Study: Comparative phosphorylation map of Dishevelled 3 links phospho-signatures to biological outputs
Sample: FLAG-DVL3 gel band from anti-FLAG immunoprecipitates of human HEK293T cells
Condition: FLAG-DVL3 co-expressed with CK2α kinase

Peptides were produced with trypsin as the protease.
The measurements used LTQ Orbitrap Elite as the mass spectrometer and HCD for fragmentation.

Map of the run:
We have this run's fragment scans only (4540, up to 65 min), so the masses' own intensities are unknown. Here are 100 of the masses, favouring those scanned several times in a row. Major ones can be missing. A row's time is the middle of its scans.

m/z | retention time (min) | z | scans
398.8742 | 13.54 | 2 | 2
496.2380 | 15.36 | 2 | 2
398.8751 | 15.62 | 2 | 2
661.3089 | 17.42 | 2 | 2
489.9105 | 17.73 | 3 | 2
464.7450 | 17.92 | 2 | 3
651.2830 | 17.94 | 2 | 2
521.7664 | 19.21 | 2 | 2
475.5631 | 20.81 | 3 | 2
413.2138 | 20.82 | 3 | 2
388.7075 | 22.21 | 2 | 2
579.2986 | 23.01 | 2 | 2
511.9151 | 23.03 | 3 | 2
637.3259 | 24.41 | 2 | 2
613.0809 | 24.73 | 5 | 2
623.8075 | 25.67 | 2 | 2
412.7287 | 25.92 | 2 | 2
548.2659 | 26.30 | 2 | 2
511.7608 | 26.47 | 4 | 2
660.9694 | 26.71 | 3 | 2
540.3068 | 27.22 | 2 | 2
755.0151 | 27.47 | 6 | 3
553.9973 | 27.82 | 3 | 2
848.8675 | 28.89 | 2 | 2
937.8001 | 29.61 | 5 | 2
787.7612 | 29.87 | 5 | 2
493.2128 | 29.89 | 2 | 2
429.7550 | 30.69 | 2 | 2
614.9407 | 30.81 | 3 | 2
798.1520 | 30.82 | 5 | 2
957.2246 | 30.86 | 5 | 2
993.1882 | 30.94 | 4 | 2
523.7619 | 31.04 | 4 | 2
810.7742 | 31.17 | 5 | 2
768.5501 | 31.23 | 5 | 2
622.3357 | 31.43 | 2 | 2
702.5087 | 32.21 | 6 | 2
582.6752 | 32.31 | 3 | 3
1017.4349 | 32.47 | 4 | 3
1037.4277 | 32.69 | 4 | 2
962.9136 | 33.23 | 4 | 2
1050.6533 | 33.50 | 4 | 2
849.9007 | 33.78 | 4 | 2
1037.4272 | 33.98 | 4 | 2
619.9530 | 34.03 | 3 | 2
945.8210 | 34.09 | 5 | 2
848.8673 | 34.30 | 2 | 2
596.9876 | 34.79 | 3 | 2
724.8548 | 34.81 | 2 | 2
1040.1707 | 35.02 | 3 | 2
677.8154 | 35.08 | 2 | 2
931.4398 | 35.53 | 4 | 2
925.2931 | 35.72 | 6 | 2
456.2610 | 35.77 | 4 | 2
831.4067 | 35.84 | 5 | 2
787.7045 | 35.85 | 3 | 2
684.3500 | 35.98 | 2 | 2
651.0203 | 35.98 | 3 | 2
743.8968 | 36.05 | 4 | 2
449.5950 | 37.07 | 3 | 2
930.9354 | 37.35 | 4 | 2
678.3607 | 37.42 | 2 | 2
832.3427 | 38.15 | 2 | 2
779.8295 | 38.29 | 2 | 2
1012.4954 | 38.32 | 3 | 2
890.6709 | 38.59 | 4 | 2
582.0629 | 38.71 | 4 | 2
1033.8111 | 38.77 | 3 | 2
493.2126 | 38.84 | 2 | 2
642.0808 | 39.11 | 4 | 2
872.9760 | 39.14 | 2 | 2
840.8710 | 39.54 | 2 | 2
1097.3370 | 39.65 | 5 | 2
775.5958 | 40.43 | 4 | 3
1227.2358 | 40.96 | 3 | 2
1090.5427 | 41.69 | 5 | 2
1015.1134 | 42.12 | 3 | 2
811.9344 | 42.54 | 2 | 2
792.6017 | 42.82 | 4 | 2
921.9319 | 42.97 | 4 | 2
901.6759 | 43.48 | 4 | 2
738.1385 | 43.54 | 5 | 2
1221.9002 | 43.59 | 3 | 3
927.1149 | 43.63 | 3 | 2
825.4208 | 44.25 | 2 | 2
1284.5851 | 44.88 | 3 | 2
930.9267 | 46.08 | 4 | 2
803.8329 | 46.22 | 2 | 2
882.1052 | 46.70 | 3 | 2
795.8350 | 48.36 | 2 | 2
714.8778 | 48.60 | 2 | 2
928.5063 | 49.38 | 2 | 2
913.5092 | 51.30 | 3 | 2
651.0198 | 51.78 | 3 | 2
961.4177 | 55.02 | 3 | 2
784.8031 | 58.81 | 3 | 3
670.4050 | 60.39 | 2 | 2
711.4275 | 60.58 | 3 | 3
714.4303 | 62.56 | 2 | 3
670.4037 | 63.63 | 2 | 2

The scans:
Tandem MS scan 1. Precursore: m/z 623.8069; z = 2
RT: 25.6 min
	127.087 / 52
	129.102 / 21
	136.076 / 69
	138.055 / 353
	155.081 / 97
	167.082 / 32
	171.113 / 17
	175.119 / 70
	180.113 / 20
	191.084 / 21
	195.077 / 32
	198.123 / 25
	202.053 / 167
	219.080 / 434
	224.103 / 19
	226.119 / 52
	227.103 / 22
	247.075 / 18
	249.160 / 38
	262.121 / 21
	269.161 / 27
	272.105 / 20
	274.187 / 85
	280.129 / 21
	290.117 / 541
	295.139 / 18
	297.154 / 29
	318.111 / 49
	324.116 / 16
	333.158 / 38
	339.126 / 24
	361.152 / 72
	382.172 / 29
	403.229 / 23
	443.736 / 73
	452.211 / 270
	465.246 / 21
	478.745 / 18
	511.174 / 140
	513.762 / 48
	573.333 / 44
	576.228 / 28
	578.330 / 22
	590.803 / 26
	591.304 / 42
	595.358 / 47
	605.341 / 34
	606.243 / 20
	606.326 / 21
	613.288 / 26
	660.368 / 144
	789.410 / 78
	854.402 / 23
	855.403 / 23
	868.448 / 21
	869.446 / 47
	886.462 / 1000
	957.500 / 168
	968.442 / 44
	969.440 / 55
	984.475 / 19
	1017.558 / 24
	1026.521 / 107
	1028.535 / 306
Peptide: AM[Oxidation]AAPESGLEVR - 99%
Interpreted peaks: 886.462 y8, 290.117 b3, 219.080 b2, 1028.535 y10, 957.500 y9, 660.368 y6, 155.081 b2-64, 274.187 y2, 789.410 y7, 443.736 y8^2+, 361.152 b4, 175.119 y1, 226.119 b3-64, 573.333 y5, 333.158 a4, 297.154 b4-64, 403.229 y3, 227.103 PE internal, 262.121 a3, 191.084 a2, 868.448 y8-18, 272.105 b3-18, 171.113 GL internal

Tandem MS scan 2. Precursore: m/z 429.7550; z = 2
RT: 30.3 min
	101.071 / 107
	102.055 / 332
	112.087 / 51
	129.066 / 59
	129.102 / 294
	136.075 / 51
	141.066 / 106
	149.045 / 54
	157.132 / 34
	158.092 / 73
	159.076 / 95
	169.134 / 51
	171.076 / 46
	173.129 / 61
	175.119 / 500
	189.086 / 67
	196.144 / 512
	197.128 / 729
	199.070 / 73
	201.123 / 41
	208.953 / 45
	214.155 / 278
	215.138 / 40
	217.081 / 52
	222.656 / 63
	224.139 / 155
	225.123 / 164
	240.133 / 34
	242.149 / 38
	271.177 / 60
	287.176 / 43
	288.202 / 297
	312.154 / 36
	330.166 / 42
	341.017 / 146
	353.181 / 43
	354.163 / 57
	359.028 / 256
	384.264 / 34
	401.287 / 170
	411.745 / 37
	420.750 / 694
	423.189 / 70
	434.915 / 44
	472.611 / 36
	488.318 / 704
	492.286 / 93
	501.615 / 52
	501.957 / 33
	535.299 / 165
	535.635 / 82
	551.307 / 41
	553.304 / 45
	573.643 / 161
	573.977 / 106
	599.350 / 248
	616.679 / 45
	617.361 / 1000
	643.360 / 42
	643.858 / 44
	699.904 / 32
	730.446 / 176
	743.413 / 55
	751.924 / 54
Peptide: QLESLIR - 99%
Interpreted peaks: 617.361 y5, 488.318 y4, 420.750 precursor-18^2+, 175.119 y1, 102.055 immonium E, 288.202 y2, 214.155 a2, 599.350 y5-18, 730.446 y6, 401.287 y3, 225.123 b2-17, 224.139 b2-18, 101.071 a1, 199.070 ES-18 internal, 158.092 y1-17, 189.086 ES-28 internal, 173.129 SL-28 internal, 271.177 y2-17, 354.163 b3-17, 217.081 ES internal, 112.087 immonium R-17, 353.181 b3-18, 330.166 LES internal, 201.123 SL internal, 242.149 b2, 312.154 LES-18 internal, 384.264 y3-17

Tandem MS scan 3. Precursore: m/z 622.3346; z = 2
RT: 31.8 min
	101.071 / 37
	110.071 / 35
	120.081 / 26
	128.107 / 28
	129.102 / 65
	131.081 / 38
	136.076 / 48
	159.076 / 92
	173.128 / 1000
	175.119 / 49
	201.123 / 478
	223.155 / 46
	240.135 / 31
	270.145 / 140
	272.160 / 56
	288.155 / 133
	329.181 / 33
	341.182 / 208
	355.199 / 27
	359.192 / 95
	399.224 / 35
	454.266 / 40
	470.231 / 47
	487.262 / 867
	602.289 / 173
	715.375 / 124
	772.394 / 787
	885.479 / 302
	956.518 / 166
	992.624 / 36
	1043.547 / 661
Peptide: TVSALGLDPSGAR - 99%
Interpreted peaks: 173.128 a2, 487.262 y5, 772.394 y8, 1043.547 y11, 201.123 b2, 885.479 y9, 341.182 b4-18, 602.289 y6, 956.518 y10, 270.145 b3-18, 288.155 b3, 715.375 y7, 359.192 b4, 159.076 SA internal, 272.160 SAL internal, 175.119 y1, 470.231 y5-17, 454.266 b5-18, 131.081 SA-28 internal, 399.224 LGLD internal, 329.181 SALG internal

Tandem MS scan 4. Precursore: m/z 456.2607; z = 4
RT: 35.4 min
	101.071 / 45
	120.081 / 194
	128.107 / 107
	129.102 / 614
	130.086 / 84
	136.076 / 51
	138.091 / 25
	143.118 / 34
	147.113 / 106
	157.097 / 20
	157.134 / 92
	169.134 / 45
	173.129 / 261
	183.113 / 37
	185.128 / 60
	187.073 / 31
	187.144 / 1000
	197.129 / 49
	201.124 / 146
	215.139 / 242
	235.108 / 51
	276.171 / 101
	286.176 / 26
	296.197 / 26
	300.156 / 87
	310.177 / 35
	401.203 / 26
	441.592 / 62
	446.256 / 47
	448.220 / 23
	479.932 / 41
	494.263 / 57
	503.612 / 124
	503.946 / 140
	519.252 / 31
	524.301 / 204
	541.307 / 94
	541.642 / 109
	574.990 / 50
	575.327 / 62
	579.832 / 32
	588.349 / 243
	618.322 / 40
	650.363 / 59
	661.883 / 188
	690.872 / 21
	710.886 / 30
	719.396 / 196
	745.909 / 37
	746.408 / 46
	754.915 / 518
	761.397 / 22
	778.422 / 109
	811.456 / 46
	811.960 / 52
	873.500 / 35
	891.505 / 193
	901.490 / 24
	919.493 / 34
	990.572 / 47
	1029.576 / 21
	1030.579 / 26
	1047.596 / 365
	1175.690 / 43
Peptide: VTLADFKGVLQRPSYK - 99%
Interpreted peaks: 187.144 TL-28 internal, 129.102 y1-18, 754.915 y13^2+, 1047.596 y9, 173.129 a2, 588.349 y10^2+, 215.139 TL internal, 524.301 y9^2+, 719.396 y12^2+, 120.081 immonium F, 891.505 y7, 661.883 y11^2+, 201.124 b2, 503.946 y13^3+ isotope, 503.612 y13^3+, 541.642 y14^3+ isotope, 778.422 y6, 147.113 y1, 276.171 FK internal, 541.307 y14^3+, 157.134 LA-28 internal, 300.156 LAD internal, 130.086 y1-17, 575.327 y15^3+ isotope, 441.592 y11^3+, 185.128 LA internal, 650.363 y5, 494.263 y4, 811.960 y14^2+ isotope, 136.076 immonium Y, 574.990 y15^3+, 197.129 TL-18 internal, 446.256 y7^2+, 990.572 y8, 811.456 y14^2+, 746.408 y13-17^2+, 101.071 immonium Q, 1175.690 y10, 479.932 y12^3+, 745.909 y13-18^2+, 183.113 b2-18, 873.500 y7-18, 310.177 y2, 579.832 y10-17^2+, 187.073 AD internal, 710.886 y12-17^2+, 296.197 b3-18, 1030.579 y9-18 isotope, 286.176 TLA internal, 401.203 TLAD internal, 448.220 DFKG internal, 761.397 y6-17, 1029.576 y9-18, 157.097 GV internal

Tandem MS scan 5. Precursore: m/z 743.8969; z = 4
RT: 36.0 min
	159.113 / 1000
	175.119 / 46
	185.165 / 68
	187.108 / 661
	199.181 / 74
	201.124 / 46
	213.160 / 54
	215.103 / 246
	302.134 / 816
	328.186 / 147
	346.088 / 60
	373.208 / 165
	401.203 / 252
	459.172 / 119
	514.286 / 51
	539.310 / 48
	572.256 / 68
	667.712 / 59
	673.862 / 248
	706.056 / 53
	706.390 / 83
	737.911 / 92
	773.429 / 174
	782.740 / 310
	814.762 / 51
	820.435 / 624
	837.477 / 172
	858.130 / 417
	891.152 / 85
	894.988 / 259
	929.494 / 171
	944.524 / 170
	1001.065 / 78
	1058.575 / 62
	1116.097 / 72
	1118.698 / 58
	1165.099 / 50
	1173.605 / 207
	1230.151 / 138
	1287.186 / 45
Peptide: SVDVILDDDLVDKAKPGDRVQVVGTYR - 99%
Interpreted peaks: 159.113 a2, 302.134 b3, 187.108 b2, 820.435 y22^3+, 858.130 y23^3+, 782.740 y21^3+, 894.988 y16^2+, 401.203 b4, 673.862 y12^2+, 215.103 VD internal, 1173.605 y21^2+, 773.429 y14^2+, 837.477 y15^2+, 929.494 y25^3+, 944.524 y17^2+, 373.208 a4, 328.186 DVI internal, 1230.151 y22^2+, 459.172 LDDD internal, 737.911 y13^2+, 891.152 y24^3+, 706.390 y19^3+ isotope, 1001.065 y18^2+, 1116.097 y20^2+, 185.165 VI-28 internal, 1058.575 y19^2+, 346.088 DDD internal, 667.712 y18^3+, 213.160 VI internal, 706.056 y19^3+, 514.286 b5, 1165.099 y21-17^2+, 539.310 y9^2+, 175.119 y1

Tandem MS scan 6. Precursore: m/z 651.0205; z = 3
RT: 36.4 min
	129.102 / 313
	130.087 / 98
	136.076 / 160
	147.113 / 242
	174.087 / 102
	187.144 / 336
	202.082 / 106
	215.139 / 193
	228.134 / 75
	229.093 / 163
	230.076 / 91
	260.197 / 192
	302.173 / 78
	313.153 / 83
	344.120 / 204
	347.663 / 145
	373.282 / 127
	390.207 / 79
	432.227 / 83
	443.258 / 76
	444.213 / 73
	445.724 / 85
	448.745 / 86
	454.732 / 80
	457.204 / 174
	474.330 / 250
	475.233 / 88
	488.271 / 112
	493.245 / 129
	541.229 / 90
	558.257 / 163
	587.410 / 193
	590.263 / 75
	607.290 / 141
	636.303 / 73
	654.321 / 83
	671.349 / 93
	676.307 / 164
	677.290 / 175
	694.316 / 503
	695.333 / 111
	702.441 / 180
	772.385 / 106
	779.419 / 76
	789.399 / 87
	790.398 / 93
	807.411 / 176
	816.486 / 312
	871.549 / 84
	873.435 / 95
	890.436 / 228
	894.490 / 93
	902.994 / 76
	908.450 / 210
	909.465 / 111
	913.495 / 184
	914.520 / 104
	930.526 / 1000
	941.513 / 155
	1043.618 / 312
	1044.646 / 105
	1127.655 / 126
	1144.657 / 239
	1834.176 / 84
Peptide: NSKYNSLTINNDITLLK - 99%
Interpreted peaks: 930.526 y8, 694.316 b6, 187.144 y3^2+, 129.102 y1-18, 816.486 y7, 1043.618 y9, 474.330 y4, 147.113 y1, 1144.657 y10, 890.436 b8-18, 908.450 b8, 344.120 NND internal, 215.139 LT internal, 587.410 y5, 260.197 y2, 913.495 y8-17, 702.441 y6, 807.411 b7, 677.290 b6-17, 457.204 INND internal, 676.307 b6-18, 229.093 NN internal, 136.076 immonium Y, 347.663 b6^2+, 607.290 b5, 493.245 b4, 373.282 y3, 202.082 b2, 174.087 a2, 130.087 y1-17, 230.076 ND internal, 475.233 b4-18, 789.399 b7-18, 445.724 b8-18^2+, 313.153 b3-17, 454.732 b8^2+, 302.173 SLT internal, 902.994 b16^2+, 228.134 IN internal, 590.263 b5-17, 444.213 NDIT internal

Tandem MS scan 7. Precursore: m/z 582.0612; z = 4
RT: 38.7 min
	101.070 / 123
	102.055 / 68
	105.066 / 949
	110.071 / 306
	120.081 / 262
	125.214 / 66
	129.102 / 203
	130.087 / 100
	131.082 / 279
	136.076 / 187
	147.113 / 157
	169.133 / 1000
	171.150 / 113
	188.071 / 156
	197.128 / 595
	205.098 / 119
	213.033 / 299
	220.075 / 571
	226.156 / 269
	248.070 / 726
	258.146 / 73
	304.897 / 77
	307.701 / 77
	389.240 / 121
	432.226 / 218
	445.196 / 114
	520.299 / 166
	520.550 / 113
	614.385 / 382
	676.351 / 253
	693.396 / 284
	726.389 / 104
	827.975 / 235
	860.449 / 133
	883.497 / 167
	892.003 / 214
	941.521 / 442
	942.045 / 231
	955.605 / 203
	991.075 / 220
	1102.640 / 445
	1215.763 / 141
Peptide: SC[Carbamidomethyl]PVVQSSQHLFLDLPKLEK - 90%
Interpreted peaks: 169.133 PV-28 internal, 248.070 b2, 197.128 PV internal, 220.075 a2, 1102.640 y9, 941.521 y16^2+, 614.385 y5, 110.071 immonium H, 693.396 y18^3+, 226.156 PK internal, 120.081 immonium F, 827.975 y14^2+, 991.075 y17^2+, 892.003 y15^2+, 129.102 y1-18, 520.299 y18^4+, 147.113 y1, 101.070 immonium Q, 389.240 y3, 520.550 y18^4+ isotope, 130.087 y1-17, 307.701 y5^2+, 258.146 y2-18, 102.055 immonium E

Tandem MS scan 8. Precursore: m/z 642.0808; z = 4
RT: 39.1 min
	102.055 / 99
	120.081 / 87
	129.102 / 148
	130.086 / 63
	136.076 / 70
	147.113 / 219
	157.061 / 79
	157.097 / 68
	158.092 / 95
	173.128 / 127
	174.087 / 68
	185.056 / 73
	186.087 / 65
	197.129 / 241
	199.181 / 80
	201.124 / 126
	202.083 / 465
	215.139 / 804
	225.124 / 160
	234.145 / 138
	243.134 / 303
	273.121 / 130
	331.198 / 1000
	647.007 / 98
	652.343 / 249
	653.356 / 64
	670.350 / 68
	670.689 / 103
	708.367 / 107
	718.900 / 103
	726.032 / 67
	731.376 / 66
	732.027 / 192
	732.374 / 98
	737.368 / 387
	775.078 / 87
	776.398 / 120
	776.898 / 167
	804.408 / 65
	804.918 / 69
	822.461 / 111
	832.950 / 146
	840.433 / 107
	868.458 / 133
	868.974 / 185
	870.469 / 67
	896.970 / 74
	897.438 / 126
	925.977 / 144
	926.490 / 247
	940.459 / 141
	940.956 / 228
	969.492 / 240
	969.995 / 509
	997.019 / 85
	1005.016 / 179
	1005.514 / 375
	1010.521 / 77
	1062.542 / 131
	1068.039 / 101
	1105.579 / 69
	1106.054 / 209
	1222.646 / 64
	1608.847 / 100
Peptide: ELISNASDALDKIRYESLTDPSK - 99%
Interpreted peaks: 331.198 y3, 215.139 a2, 969.995 y17^2+ isotope, 202.083 SN internal, 737.368 y20^3+, 1005.514 y18^2+ isotope, 243.134 b2, 969.492 y17^2+, 147.113 y1, 1005.016 y18^2+, 776.898 y13^2+ isotope, 225.124 b2-18, 129.102 y1-18, 832.950 y14^2+, 925.977 y16^2+, 234.145 y2, 868.458 y15^2+, 273.121 SNA internal, 173.128 IS-28 internal, 201.124 IS internal, 776.398 y13^2+, 708.367 y19^3+, 718.900 y12^2+, 670.689 y18^3+ isotope, 102.055 a1, 158.092 NA-28 internal, 775.078 y21^3+, 136.076 immonium Y, 157.097 y3-18^2+, 670.350 y18^3+, 174.087 SN-28 internal, 186.087 NA internal, 130.086 y1-17

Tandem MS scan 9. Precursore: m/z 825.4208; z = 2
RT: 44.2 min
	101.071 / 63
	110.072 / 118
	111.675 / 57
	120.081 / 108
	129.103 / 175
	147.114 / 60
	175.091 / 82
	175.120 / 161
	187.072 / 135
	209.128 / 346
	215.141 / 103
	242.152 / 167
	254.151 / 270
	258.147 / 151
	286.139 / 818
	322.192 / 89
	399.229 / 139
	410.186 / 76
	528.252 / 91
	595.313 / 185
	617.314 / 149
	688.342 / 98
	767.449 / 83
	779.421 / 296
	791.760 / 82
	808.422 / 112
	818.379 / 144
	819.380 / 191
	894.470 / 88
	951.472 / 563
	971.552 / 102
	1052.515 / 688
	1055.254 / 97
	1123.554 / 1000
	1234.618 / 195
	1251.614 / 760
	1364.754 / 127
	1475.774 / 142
Peptide: ADVIQATGDAIC[Carbamidomethyl]IFR - 99%
Interpreted peaks: 1123.554 y10, 286.139 b3, 1251.614 y11, 1052.515 y9, 951.472 y8, 779.421 y6, 595.313 y4, 242.152 IQ internal, 175.120 y1, 258.147 a3, 617.314 y11-18^2+, 399.229 b4, 187.072 b2, 120.081 immonium F, 322.192 y2, 101.071 immonium Q

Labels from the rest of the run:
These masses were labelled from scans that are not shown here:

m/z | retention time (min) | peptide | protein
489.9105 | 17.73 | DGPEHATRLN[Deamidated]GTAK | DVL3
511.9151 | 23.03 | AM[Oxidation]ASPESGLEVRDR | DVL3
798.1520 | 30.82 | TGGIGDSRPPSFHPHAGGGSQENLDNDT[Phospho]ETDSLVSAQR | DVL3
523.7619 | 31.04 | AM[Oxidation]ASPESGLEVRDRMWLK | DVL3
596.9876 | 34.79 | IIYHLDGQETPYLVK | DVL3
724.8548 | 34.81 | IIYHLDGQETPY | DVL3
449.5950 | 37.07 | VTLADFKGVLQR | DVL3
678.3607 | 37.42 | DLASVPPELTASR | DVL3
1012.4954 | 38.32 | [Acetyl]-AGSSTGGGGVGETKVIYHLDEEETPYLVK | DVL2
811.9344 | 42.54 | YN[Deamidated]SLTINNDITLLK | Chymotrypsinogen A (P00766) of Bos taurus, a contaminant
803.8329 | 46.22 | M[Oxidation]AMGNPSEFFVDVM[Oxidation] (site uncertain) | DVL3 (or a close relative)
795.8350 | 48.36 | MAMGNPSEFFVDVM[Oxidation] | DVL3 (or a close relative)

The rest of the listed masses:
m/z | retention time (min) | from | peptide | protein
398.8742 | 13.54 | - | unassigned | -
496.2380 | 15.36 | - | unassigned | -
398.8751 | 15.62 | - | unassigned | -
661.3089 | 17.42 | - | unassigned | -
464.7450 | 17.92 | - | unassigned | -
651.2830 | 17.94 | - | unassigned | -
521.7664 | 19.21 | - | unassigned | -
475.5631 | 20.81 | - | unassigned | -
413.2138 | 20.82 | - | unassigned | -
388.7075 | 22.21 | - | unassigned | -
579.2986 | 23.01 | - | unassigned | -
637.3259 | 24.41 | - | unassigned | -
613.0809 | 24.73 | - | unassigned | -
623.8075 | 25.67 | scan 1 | AM[Oxidation]AAPESGLEVR | DVL2
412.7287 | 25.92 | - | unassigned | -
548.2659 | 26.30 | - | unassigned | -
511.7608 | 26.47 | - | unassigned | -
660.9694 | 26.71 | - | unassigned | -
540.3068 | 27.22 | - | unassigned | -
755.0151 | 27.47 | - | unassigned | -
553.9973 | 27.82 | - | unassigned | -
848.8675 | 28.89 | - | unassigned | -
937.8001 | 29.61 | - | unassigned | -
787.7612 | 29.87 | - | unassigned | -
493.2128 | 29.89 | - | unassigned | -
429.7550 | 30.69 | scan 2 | QLESLIR | MCM4 (or a close relative)
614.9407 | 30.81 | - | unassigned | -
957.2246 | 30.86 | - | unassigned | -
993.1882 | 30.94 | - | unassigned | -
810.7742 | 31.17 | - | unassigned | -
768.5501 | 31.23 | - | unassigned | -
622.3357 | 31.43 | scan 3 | TVSALGLDPSGAR | WDR70
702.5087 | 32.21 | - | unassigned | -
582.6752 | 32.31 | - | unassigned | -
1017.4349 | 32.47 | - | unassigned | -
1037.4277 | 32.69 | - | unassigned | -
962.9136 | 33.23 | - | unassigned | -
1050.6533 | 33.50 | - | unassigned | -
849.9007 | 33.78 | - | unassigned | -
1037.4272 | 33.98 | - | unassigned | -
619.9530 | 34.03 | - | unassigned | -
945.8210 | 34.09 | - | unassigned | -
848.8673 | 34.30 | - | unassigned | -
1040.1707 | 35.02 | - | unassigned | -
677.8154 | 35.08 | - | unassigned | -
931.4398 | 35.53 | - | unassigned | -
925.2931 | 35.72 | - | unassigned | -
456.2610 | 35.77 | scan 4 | VTLADFKGVLQRPSYK | DVL3
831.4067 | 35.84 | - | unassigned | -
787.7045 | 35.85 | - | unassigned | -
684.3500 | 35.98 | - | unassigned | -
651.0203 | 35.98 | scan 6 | NSKYNSLTINNDITLLK | Chymotrypsinogen A (P00766) of Bos taurus, a contaminant
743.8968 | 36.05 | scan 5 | SVDVILDDDLVDKAKPGDRVQVVGTYR | MCM3
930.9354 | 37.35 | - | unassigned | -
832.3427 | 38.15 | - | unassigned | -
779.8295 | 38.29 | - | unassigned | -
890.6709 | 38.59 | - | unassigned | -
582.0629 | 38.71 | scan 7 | SC[Carbamidomethyl]PVVQSSQHLFLDLPKLEK | MARS1
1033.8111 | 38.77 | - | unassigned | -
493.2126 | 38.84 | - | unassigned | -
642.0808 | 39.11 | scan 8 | ELISNASDALDKIRYESLTDPSK | HSP90AB1 (or a close relative)
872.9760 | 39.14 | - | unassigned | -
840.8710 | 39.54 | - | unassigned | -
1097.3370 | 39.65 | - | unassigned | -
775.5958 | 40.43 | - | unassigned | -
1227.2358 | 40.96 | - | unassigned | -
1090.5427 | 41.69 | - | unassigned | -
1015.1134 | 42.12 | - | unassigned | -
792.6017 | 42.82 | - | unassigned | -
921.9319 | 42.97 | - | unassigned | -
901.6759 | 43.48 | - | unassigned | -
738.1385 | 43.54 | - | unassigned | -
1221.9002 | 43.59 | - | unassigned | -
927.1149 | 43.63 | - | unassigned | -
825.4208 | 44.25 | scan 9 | ADVIQATGDAIC[Carbamidomethyl]IFR | SSRP1
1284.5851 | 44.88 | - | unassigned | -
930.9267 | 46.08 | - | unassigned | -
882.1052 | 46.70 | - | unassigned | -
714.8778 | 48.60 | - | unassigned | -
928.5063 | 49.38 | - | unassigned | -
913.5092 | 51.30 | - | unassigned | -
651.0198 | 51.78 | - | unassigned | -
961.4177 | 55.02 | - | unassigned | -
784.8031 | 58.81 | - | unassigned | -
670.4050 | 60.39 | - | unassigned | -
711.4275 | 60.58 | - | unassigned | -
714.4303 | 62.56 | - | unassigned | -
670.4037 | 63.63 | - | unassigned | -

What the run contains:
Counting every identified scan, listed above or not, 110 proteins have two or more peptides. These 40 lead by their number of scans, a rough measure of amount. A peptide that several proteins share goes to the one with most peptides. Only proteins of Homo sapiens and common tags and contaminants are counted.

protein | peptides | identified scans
Segment polarity protein dishevelled homolog DVL-3 (DVL3, Q92997) | 85 | 161
Heat shock protein HSP 90-beta (HSP90AB1, P08238) | 56 | 63
Heterogeneous nuclear ribonucleoprotein U-like protein 1 (HNRNPUL1, Q9BUJ2) | 48 | 55
C-1-tetrahydrofolate synthase, cytoplasmic (MTHFD1, P11586) | 45 | 46
N-alpha-acetyltransferase 15, NatA auxiliary subunit (NAA15, Q9BXJ9) | 31 | 35
Segment polarity protein dishevelled homolog DVL-2 (DVL2, O14641) | 26 | 35
Elongation factor 2 (EEF2, P13639) | 30 | 31
X-ray repair cross-complementing protein 5 (XRCC5, P13010) | 28 | 31
Heat shock protein HSP 90-alpha (HSP90AA1, P07900) | 26 | 27
DNA replication licensing factor MCM5 (MCM5, P33992) | 25 | 26
RNA cytosine C(5)-methyltransferase NSUN2 (NSUN2, Q08J23) | 24 | 26
DNA replication licensing factor MCM4 (MCM4, P33991) | 23 | 26
DNA replication licensing factor MCM3 (MCM3, P25205) | 22 | 23
Chymotrypsinogen A (P00766, Bos taurus), a common contaminant | 19 | 23
Glycogen phosphorylase, liver form (PYGL, P06737) | 17 | 20
DnaJ homolog subfamily C member 10 (DNAJC10, Q8IXB1) | 19 | 19
Endoplasmin (HSP90B1, P14625) | 18 | 18
DNA replication licensing factor MCM6 (MCM6, Q14566) | 15 | 16
Nucleolar RNA helicase 2 (DDX21, Q9NR30) | 15 | 15
FACT complex subunit SSRP1 (SSRP1, Q08945) | 15 | 15
Methionine--tRNA ligase, cytoplasmic (MARS1, P56192) | 14 | 15
RNA-binding protein EWS (EWSR1, Q01844) | 11 | 15
Keratin, type II cytoskeletal 1 (KRT1, P04264), a common contaminant | 14 | 14
Cell division cycle 5-like protein (CDC5L, Q99459) | 13 | 13
DNA mismatch repair protein Msh2 (MSH2, P43246) | 13 | 13
AP-2 complex subunit alpha-2 (AP2A2, O94973) | 11 | 11
Interleukin enhancer-binding factor 3 (ILF3, Q12906) | 11 | 11
26S proteasome non-ATPase regulatory subunit 2 (PSMD2, Q13200) | 11 | 11
ATP-dependent RNA helicase DDX1 (DDX1, Q92499) | 11 | 11
Nucleolin (NCL, P19338) | 11 | 11
Stress-70 protein, mitochondrial (HSPA9, P38646) | 10 | 11
Importin subunit beta-1 (KPNB1, Q14974) | 10 | 11
Coatomer subunit gamma-1 (COPG1, Q9Y678) | 10 | 10
Keratin, type I cytoskeletal 10 (KRT10, P13645), a common contaminant | 10 | 10
Puromycin-sensitive aminopeptidase (NPEPPS, P55786) | 10 | 10
Progranulin (GRN, P28799) | 9 | 10
Neutral alpha-glucosidase AB (GANAB, Q14697) | 9 | 9
Pre-mRNA-processing factor 6 (PRPF6, O94906) | 9 | 9
Nuclear pore complex protein Nup93 (NUP93, Q8N1F7) | 9 | 9
Coatomer subunit beta' (COPB2, P35606) | 9 | 9